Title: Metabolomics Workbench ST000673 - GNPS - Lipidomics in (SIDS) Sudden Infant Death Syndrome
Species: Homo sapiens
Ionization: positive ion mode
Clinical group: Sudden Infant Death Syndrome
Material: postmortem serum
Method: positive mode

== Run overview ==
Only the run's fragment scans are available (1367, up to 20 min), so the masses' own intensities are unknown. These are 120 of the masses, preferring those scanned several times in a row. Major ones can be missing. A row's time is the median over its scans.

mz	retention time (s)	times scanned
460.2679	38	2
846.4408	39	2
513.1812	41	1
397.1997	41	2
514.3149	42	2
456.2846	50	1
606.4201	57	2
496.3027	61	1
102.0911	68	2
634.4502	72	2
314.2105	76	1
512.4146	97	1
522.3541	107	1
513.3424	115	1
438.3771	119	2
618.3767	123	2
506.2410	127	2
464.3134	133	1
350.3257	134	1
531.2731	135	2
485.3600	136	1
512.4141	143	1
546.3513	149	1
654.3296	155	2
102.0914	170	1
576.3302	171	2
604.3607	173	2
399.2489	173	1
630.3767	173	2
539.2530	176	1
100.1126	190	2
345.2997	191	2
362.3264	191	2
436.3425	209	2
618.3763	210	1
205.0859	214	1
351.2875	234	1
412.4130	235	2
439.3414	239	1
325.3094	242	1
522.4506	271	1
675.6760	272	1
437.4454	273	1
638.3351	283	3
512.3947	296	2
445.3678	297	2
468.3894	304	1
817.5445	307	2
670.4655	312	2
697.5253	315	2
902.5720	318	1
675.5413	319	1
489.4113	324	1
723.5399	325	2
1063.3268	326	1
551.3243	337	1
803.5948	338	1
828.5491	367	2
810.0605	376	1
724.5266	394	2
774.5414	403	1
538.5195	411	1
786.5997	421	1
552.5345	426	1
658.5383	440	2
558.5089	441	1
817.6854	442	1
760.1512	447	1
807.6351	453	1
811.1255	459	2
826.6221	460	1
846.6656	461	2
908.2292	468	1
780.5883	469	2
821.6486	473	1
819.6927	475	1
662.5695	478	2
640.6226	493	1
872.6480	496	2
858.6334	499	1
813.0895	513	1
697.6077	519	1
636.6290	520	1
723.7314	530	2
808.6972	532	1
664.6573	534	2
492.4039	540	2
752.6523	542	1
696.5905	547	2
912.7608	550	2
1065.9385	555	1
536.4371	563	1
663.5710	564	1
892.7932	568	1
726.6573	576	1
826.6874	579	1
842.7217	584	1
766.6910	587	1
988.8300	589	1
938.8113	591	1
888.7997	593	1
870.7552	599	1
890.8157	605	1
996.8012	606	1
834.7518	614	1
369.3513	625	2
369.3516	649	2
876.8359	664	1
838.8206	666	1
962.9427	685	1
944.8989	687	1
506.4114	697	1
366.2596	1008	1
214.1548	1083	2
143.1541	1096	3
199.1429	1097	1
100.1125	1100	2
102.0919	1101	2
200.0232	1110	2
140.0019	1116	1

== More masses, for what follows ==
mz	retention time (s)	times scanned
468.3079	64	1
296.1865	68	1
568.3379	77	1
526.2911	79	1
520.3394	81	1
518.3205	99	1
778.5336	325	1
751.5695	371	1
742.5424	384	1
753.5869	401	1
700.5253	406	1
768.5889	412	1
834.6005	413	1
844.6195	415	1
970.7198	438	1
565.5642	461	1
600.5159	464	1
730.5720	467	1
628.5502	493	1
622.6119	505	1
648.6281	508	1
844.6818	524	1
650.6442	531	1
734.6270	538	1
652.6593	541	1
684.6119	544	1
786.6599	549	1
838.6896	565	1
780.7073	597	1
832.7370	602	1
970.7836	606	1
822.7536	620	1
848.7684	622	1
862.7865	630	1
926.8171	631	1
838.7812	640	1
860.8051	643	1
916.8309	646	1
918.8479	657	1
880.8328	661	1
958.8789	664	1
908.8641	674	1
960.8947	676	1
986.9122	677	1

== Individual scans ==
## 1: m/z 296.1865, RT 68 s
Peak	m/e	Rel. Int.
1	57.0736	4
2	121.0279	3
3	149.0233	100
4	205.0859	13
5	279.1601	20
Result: Dibutyl phthalate, CCCCOC(=O)c1ccccc1C(=O)OCCCC or a close isomer (C16H22O4, [M+NH4]+). (p = 0.90). Class: Benzene and substituted derivatives.
Peak formulas, by exact mass:
  279.1601: C16H23O4+ loss of NH3
  149.0233: C8H5O3+

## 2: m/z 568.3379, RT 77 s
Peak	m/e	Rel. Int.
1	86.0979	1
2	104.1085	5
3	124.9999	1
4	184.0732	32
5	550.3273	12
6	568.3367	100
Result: Fragments are those of a lysophosphatidylcholine. Mass fits LPC 22:6, C30H50NO7P, as [M+H]+.
Peak formulas, by exact mass:
  568.3367: precursor
  550.3273: C30H49NO6P+ loss of H2O
  184.0732: C5H15NO4P+
  124.9999: C2H6O4P+

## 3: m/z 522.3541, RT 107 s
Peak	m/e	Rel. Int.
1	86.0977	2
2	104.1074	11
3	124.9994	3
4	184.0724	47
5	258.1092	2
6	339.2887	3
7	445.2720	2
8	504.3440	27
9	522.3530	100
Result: LPC 18:1, C26H52NO7P, [M+H]+; lysophosphatidylcholine by its class-specific fragments. Double-bond position and branching are not determined.
Peak formulas, by exact mass:
  522.3530: precursor
  504.3440: C26H51NO6P+ loss of H2O
  339.2887: C21H39O3+
  184.0724: C5H15NO4P+
  124.9994: C2H6O4P+
  104.1074: C5H14NO+

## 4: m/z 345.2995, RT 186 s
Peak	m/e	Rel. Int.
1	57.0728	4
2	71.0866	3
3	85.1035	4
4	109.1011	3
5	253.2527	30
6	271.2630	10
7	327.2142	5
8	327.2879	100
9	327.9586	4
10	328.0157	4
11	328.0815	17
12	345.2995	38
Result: A weak lead: MG 17:0, C20H40O4, [M+H]+. A better scan would help confirm this. (p = 0.50).
Peak formulas, by exact mass:
  345.2995: precursor
  327.2879: C20H39O3+ loss of H2O
  271.2630: C17H35O2+ loss of C3H6O2
  253.2527: C17H33O+ loss of C3H8O3

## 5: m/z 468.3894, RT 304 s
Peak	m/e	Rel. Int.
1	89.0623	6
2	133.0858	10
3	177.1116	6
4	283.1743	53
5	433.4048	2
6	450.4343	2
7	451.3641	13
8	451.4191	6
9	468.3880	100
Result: [M+NH4]+ of C24H50O7; a weak lead is Hexaethylene glycol monododecyl ether, CCCCCCCCCCCCOCCOCCOCCOCCOCCOCCO or something close to it. (p = 0.51). Class: Organooxygen compounds.
Possible structures for C24H50O7 [M+NH4]+ (probability):
  Hexaethylene glycol monododecyl ether, CCCCCCCCCCCCOCCOCCOCCOCCOCCOCCO: 27%
  CCCCCCCCCCC(C)OCCOCCOCCOCCOCCOCCO (in silico): 4%
  CCCCCCCC(CCCC)OCCOCCOCCOCCOCCOCCO: 3%
  other: 66%
Peak formulas, by exact mass:
  468.3880: precursor
  451.3641: C24H51O7+ loss of NH3
  283.1743: C12H27O7+

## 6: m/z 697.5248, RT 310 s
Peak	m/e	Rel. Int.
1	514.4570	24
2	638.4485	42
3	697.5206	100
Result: Lipid SM 32:1;O2 (C37H75N2O6P, [M+Na]+); chains and positions are not fixed. (p = 0.96).
Peak formulas, by exact mass:
  697.5206: precursor
  638.4485: C34H66NNaO6P+ loss of C3H9N
  514.4570: C32H61NNaO2+

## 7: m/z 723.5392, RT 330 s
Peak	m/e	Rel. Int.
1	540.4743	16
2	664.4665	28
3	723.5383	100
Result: A weak lead: SM 34:2;O2, C39H77N2O6P, [M+Na]+. (p = 0.56).
Peak formulas, by exact mass:
  723.5383: precursor
  664.4665: C36H68NNaO6P+ loss of C3H9N

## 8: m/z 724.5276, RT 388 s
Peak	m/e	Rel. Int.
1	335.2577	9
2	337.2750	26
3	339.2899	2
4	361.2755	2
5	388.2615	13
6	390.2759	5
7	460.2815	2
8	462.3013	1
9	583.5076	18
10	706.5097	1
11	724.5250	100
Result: A weak lead: PE O-36:5, C41H74NO7P, [M+H]+. (p = 0.62).
Peak formulas, by exact mass:
  724.5250: precursor
  583.5076: C39H67O3+
  460.2815: C23H43NO6P+
  390.2759: C20H41NO4P+
  361.2755: C23H37O3+
  339.2899: C21H39O3+
  337.2750: C21H37O3+
  335.2577: C21H35O3+

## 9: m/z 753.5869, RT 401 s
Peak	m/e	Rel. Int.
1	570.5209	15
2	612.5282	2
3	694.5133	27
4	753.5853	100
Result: Lipid SM 36:1;O2 (C41H83N2O6P, [M+Na]+); chains and positions are not fixed. (p = 0.95).
Peak formulas, by exact mass:
  753.5853: precursor
  694.5133: C38H74NNaO6P+ loss of C3H9N

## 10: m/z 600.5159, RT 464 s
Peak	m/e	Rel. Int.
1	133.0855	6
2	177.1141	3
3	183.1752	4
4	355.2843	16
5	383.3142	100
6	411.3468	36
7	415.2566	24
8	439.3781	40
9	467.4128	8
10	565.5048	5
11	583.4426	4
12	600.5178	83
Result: Level 3: TG 32:0 | C35H66O6 | [M+NH4]+. Only the total of carbons and double bonds is known.
Peak formulas, by exact mass:
  600.5178: precursor
  439.3781: C27H51O4+
  411.3468: C25H47O4+
  383.3142: C23H43O4+
  355.2843: C21H39O4+
  183.1752: C12H23O+

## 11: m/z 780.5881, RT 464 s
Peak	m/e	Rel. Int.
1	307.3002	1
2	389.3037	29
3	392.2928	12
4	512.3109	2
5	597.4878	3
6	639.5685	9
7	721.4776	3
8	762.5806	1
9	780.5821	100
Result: [M+H]+ of C45H82NO7P. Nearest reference: PE O-40:5; the fit is partial. Belongs to ether phosphatidylethanolamine.
Peak formulas, by exact mass:
  780.5821: precursor
  389.3037: C25H41O3+

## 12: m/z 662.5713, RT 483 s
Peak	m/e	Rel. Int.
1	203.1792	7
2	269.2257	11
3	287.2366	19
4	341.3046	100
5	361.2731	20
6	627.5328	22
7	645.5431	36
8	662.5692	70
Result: Fragments are those of a diacylglycerol. Mass fits DG 18:0_20:4, C41H72O5, as [M+NH4]+.
Peak formulas, by exact mass:
  662.5692: precursor
  645.5431: C41H73O5+ loss of NH3
  627.5328: C41H71O4+ loss of H2O + NH3
  361.2731: C23H37O3+
  341.3046: C21H41O3+
  287.2366: C20H31O+
  269.2257: C20H29+
  203.1792: C15H23+

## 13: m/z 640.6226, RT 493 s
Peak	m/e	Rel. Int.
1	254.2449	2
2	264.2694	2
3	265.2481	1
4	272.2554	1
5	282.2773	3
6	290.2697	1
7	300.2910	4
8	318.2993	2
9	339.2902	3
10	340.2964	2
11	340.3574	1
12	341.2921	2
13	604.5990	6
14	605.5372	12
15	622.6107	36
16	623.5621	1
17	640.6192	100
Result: A weak lead: Cer 40:0;O3, C40H81NO4, [M+H]+. (p = 0.65).
Peak formulas, by exact mass:
  640.6192: precursor
  622.6107: C40H80NO3+ loss of H2O
  604.5990: C40H78NO2+ loss of 2 H2O
  339.2902: C21H39O3+
  318.2993: C18H40NO3+
  300.2910: C18H38NO2+
  264.2694: C18H34N+

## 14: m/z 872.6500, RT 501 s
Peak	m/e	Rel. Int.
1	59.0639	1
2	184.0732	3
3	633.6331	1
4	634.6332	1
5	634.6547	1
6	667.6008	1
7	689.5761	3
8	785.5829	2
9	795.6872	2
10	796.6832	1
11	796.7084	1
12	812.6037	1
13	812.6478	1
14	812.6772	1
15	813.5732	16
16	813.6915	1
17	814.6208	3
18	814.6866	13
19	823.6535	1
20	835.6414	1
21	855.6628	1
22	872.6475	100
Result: Lipid PC O-42:5 (C50H92NO7P, [M+Na]+); chains and positions are not fixed. (p = 0.91).
Peak formulas, by exact mass:
  872.6475: precursor
  823.6535: C49H92O7P+ loss of CNNa
  813.5732: C47H83NaO7P+ loss of C3H9N

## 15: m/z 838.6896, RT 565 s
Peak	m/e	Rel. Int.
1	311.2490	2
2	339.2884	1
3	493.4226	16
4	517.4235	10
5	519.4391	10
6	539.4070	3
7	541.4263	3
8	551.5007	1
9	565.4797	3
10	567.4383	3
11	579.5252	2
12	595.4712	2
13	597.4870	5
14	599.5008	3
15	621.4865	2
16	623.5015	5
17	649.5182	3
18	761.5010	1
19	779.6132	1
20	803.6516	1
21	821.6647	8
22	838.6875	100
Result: [M+NH4]+ of TG 50:7, C53H88O6 (rule-based lipid annotation).
Peak formulas, by exact mass:
  838.6875: precursor
  821.6647: C53H89O6+ loss of NH3
  803.6516: C53H87O5+ loss of H2O + NH3
  649.5182: C43H69O4+
  623.5015: C41H67O4+
  621.4865: C41H65O4+
  599.5008: C39H67O4+
  597.4870: C39H65O4+
  595.4712: C39H63O4+
  567.4383: C37H59O4+
  565.4797: C35H65O5+
  551.5007: C35H67O4+
  541.4263: C35H57O4+
  539.4070: C35H55O4+
  519.4391: C33H59O4+
  517.4235: C33H57O4+
  493.4226: C31H57O4+
  339.2884: C21H39O3+

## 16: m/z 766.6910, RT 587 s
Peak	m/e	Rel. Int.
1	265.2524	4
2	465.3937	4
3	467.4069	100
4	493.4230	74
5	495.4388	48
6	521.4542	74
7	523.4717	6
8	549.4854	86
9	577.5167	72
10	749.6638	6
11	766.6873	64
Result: triacylglycerol; TG 44:1; C47H88O6; [M+NH4]+.
Peak formulas, by exact mass:
  766.6873: precursor
  749.6638: C47H89O6+ loss of NH3
  577.5167: C37H69O4+
  549.4854: C35H65O4+
  523.4717: C33H63O4+
  521.4542: C33H61O4+
  495.4388: C31H59O4+
  493.4230: C31H57O4+
  467.4069: C29H55O4+
  465.3937: C29H53O4+

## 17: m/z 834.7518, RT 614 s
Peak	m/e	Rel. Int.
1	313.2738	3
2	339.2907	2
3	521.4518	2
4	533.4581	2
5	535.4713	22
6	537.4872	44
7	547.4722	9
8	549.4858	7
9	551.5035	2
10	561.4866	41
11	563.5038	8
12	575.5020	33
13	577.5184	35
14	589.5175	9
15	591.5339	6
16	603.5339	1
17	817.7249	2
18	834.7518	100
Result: [M+NH4]+ of TG 49:2, C52H96O6 (rule-based lipid annotation).
Peak formulas, by exact mass:
  834.7518: precursor
  817.7249: C52H97O6+ loss of NH3
  591.5339: C38H71O4+
  589.5175: C38H69O4+
  577.5184: C37H69O4+
  575.5020: C37H67O4+
  563.5038: C36H67O4+
  561.4866: C36H65O4+
  551.5035: C35H67O4+
  549.4858: C35H65O4+
  547.4722: C35H63O4+
  537.4872: C34H65O4+
  535.4713: C34H63O4+
  339.2907: C21H39O3+
  313.2738: C19H37O3+

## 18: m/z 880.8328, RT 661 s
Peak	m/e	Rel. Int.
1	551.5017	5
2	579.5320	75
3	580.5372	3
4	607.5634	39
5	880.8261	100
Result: Lipid: TG 52:0 (C55H106O6, [M+NH4]+).
Peak formulas, by exact mass:
  880.8261: precursor
  607.5634: C39H75O4+
  579.5320: C37H71O4+
  551.5017: C35H67O4+

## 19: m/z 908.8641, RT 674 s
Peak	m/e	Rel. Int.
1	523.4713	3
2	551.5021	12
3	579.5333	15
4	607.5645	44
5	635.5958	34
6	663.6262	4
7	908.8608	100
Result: Lipid: TG 54:0 (C57H110O6, [M+NH4]+).
Peak formulas, by exact mass:
  908.8608: precursor
  663.6262: C43H83O4+
  635.5958: C41H79O4+
  607.5645: C39H75O4+
  579.5333: C37H71O4+
  551.5021: C35H67O4+
  523.4713: C33H63O4+

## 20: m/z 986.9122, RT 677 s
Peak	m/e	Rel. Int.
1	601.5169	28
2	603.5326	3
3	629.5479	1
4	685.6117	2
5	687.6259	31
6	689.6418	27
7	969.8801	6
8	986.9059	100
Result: Lipid: TG 60:3 (C63H116O6, [M+NH4]+).
Peak formulas, by exact mass:
  986.9059: precursor
  969.8801: C63H117O6+ loss of NH3
  689.6418: C45H85O4+
  687.6259: C45H83O4+
  685.6117: C45H81O4+
  629.5479: C41H73O4+
  603.5326: C39H71O4+
  601.5169: C39H69O4+

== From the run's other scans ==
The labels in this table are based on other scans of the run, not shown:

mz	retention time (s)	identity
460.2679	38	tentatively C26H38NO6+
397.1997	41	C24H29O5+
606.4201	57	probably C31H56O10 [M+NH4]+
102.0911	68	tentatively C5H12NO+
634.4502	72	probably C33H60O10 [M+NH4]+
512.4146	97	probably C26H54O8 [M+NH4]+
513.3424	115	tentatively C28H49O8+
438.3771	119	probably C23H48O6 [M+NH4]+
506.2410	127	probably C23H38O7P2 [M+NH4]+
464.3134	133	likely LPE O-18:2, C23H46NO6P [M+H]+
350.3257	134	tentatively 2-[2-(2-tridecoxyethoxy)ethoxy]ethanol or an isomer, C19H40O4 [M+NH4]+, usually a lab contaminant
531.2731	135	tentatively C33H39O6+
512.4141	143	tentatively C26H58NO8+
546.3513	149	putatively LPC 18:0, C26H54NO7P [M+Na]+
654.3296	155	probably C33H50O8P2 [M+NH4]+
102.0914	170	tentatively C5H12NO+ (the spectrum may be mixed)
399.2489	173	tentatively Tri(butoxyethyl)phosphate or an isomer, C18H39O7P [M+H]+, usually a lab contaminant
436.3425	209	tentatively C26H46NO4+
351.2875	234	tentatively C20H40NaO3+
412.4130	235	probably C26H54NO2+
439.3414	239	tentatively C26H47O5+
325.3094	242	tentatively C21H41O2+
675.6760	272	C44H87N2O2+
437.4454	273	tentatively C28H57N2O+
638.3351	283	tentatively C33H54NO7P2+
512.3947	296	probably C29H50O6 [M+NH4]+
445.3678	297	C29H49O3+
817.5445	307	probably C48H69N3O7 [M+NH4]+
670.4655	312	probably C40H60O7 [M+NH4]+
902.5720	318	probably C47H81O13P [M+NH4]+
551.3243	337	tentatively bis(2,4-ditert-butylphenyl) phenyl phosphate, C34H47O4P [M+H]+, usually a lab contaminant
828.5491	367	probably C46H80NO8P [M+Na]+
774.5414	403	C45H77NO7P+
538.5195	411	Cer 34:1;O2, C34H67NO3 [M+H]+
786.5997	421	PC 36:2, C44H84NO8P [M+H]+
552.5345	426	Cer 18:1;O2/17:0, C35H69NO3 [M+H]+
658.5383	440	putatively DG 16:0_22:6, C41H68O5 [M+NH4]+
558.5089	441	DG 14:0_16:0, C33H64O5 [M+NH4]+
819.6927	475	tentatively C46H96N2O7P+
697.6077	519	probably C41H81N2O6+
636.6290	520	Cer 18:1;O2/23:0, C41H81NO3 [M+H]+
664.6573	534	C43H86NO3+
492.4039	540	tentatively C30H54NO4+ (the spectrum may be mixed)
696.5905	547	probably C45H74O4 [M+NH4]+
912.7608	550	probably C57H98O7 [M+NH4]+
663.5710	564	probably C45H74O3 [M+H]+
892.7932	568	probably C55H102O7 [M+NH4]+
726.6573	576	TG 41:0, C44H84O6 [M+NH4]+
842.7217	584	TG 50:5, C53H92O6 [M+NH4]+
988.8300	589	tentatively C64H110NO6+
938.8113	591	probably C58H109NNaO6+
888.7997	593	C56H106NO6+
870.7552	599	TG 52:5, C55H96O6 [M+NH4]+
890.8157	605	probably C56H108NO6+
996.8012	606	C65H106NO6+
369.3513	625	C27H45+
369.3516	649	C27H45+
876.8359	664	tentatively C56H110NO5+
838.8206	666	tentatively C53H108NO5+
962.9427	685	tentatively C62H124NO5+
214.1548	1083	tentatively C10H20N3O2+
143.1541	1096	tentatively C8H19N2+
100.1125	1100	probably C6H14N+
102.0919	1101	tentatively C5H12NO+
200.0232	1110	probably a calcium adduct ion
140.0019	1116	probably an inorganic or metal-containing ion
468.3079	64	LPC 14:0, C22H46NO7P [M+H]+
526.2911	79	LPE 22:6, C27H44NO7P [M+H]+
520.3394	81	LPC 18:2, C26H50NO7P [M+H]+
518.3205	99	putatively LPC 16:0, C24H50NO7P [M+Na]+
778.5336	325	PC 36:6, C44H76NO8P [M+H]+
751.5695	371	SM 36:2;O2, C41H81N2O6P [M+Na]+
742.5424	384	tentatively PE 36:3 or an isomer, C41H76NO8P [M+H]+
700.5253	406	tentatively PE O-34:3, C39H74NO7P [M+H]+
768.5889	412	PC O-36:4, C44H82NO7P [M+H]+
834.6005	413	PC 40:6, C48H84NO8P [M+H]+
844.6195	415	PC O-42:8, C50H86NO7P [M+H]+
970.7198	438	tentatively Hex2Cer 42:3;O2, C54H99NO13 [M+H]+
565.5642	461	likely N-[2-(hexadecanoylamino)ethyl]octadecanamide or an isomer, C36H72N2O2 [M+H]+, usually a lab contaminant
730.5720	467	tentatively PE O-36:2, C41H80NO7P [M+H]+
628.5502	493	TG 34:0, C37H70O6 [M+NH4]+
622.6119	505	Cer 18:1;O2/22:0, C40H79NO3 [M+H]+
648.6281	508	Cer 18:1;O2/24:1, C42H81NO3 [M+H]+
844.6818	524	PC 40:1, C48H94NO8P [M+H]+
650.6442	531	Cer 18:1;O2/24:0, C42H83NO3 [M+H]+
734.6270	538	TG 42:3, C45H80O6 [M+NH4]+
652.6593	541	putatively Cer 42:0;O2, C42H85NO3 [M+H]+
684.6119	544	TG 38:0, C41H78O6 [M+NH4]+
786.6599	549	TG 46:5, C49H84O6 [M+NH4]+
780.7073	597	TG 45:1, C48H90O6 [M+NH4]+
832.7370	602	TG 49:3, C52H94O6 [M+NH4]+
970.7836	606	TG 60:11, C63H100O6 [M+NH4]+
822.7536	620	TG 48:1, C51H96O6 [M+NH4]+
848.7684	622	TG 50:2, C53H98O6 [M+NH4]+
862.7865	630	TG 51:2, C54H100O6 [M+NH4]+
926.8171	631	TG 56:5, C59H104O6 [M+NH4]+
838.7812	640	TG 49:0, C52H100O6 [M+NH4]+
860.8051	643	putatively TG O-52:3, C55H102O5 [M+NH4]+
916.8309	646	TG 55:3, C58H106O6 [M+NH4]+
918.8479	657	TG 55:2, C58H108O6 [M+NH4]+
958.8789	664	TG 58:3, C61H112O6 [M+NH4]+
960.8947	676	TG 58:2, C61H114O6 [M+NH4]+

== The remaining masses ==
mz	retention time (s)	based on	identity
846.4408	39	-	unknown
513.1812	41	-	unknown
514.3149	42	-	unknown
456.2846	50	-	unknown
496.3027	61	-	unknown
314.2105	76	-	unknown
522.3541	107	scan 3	LPC 18:1, C26H52NO7P [M+H]+
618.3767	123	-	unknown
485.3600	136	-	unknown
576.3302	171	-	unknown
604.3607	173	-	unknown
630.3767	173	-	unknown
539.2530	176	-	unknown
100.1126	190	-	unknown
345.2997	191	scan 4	tentatively MG 17:0, C20H40O4 [M+H]+
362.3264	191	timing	probably [M+NH4]+ of the molecule that gives 345.2997 (tentatively MG 17:0)
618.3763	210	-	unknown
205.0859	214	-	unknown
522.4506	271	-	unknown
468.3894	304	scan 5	tentatively Hexaethylene glycol monododecyl ether or an isomer, C24H50O7 [M+NH4]+, usually a lab contaminant
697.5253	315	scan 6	SM 32:1;O2, C37H75N2O6P [M+Na]+
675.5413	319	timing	probably [M+H]+ of the molecule that gives 697.5253 (SM 32:1;O2)
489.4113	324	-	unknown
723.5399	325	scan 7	tentatively SM 34:2;O2, C39H77N2O6P [M+Na]+
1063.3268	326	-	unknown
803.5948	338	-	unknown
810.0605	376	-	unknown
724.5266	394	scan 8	tentatively PE O-36:5, C41H74NO7P [M+H]+
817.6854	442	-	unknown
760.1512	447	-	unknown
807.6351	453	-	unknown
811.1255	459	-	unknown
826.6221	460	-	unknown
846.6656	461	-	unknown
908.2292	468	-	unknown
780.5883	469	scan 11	tentatively PE O-40:5 or an isomer, C45H82NO7P [M+H]+
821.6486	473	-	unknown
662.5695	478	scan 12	DG 18:0_20:4, C41H72O5 [M+NH4]+
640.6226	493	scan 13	tentatively Cer 40:0;O3, C40H81NO4 [M+H]+
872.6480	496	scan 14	PC O-42:5, C50H92NO7P [M+Na]+
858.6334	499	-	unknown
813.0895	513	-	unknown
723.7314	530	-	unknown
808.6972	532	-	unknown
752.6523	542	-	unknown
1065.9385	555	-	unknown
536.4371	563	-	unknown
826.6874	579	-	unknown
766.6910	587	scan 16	TG 44:1, C47H88O6 [M+NH4]+
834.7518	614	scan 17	TG 49:2, C52H96O6 [M+NH4]+
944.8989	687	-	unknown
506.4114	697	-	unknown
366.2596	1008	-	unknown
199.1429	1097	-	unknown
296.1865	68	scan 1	Dibutyl phthalate or an isomer, C16H22O4 [M+NH4]+, usually a lab contaminant
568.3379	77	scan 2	LPC 22:6, C30H50NO7P [M+H]+
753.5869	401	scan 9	SM 36:1;O2, C41H83N2O6P [M+Na]+
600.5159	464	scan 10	TG 32:0, C35H66O6 [M+NH4]+
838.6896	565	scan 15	TG 50:7, C53H88O6 [M+NH4]+
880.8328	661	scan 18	TG 52:0, C55H106O6 [M+NH4]+
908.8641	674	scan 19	TG 54:0, C57H110O6 [M+NH4]+
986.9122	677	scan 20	TG 60:3, C63H116O6 [M+NH4]+

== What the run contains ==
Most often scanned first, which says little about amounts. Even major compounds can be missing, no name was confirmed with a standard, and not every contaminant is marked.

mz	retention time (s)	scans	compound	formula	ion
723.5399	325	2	tentatively SM 34:2;O2	C39H77N2O6P	[M+Na]+
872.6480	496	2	PC O-42:5	C50H92NO7P	[M+Na]+
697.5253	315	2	SM 32:1;O2	C37H75N2O6P	[M+Na]+
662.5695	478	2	DG 18:0_20:4	C41H72O5	[M+NH4]+
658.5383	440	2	putatively DG 16:0_22:6	C41H68O5	[M+NH4]+
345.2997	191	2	tentatively MG 17:0	C20H40O4	[M+H]+
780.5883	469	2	tentatively PE O-40:5 or an isomer	C45H82NO7P	[M+H]+
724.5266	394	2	tentatively PE O-36:5	C41H74NO7P	[M+H]+
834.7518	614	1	TG 49:2	C52H96O6	[M+NH4]+
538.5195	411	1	Cer 34:1;O2	C34H67NO3	[M+H]+
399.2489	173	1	tentatively Tri(butoxyethyl)phosphate or an isomer, usually a lab contaminant	C18H39O7P	[M+H]+
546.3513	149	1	putatively LPC 18:0	C26H54NO7P	[M+Na]+
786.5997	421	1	PC 36:2	C44H84NO8P	[M+H]+
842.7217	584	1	TG 50:5	C53H92O6	[M+NH4]+
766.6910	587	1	TG 44:1	C47H88O6	[M+NH4]+
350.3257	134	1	tentatively 2-[2-(2-tridecoxyethoxy)ethoxy]ethanol or an isomer, usually a lab contaminant	C19H40O4	[M+NH4]+
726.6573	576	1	TG 41:0	C44H84O6	[M+NH4]+
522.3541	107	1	LPC 18:1	C26H52NO7P	[M+H]+
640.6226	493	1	tentatively Cer 40:0;O3	C40H81NO4	[M+H]+
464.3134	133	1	likely LPE O-18:2	C23H46NO6P	[M+H]+
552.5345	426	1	Cer 18:1;O2/17:0	C35H69NO3	[M+H]+
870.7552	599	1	TG 52:5	C55H96O6	[M+NH4]+
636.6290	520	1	Cer 18:1;O2/23:0	C41H81NO3	[M+H]+
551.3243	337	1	tentatively bis(2,4-ditert-butylphenyl) phenyl phosphate, usually a lab contaminant	C34H47O4P	[M+H]+
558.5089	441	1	DG 14:0_16:0	C33H64O5	[M+NH4]+
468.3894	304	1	tentatively Hexaethylene glycol monododecyl ether or an isomer, usually a lab contaminant	C24H50O7	[M+NH4]+
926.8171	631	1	TG 56:5	C59H104O6	[M+NH4]+
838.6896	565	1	TG 50:7	C53H88O6	[M+NH4]+
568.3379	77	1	LPC 22:6	C30H50NO7P	[M+H]+
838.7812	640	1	TG 49:0	C52H100O6	[M+NH4]+
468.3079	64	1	LPC 14:0	C22H46NO7P	[M+H]+
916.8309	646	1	TG 55:3	C58H106O6	[M+NH4]+
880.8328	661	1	TG 52:0	C55H106O6	[M+NH4]+
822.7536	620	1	TG 48:1	C51H96O6	[M+NH4]+
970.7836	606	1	TG 60:11	C63H100O6	[M+NH4]+
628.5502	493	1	TG 34:0	C37H70O6	[M+NH4]+
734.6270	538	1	TG 42:3	C45H80O6	[M+NH4]+
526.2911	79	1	LPE 22:6	C27H44NO7P	[M+H]+
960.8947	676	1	TG 58:2	C61H114O6	[M+NH4]+
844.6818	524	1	PC 40:1	C48H94NO8P	[M+H]+
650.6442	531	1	Cer 18:1;O2/24:0	C42H83NO3	[M+H]+
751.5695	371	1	SM 36:2;O2	C41H81N2O6P	[M+Na]+
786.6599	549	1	TG 46:5	C49H84O6	[M+NH4]+
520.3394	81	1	LPC 18:2	C26H50NO7P	[M+H]+
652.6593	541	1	putatively Cer 42:0;O2	C42H85NO3	[M+H]+
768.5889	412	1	PC O-36:4	C44H82NO7P	[M+H]+
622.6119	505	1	Cer 18:1;O2/22:0	C40H79NO3	[M+H]+
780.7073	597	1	TG 45:1	C48H90O6	[M+NH4]+
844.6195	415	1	PC O-42:8	C50H86NO7P	[M+H]+
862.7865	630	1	TG 51:2	C54H100O6	[M+NH4]+
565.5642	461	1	likely N-[2-(hexadecanoylamino)ethyl]octadecanamide or an isomer, usually a lab contaminant	C36H72N2O2	[M+H]+
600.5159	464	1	TG 32:0	C35H66O6	[M+NH4]+
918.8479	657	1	TG 55:2	C58H108O6	[M+NH4]+
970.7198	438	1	tentatively Hex2Cer 42:3;O2	C54H99NO13	[M+H]+
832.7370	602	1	TG 49:3	C52H94O6	[M+NH4]+
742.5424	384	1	tentatively PE 36:3 or an isomer	C41H76NO8P	[M+H]+
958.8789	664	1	TG 58:3	C61H112O6	[M+NH4]+
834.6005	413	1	PC 40:6	C48H84NO8P	[M+H]+
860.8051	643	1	putatively TG O-52:3	C55H102O5	[M+NH4]+
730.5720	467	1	tentatively PE O-36:2	C41H80NO7P	[M+H]+
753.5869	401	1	SM 36:1;O2	C41H83N2O6P	[M+Na]+
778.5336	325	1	PC 36:6	C44H76NO8P	[M+H]+
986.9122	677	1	TG 60:3	C63H116O6	[M+NH4]+
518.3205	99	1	putatively LPC 16:0	C24H50NO7P	[M+Na]+
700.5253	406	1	tentatively PE O-34:3	C39H74NO7P	[M+H]+
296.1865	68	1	Dibutyl phthalate or an isomer, usually a lab contaminant	C16H22O4	[M+NH4]+
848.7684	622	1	TG 50:2	C53H98O6	[M+NH4]+
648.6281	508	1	Cer 18:1;O2/24:1	C42H81NO3	[M+H]+
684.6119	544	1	TG 38:0	C41H78O6	[M+NH4]+
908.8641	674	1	TG 54:0	C57H110O6	[M+NH4]+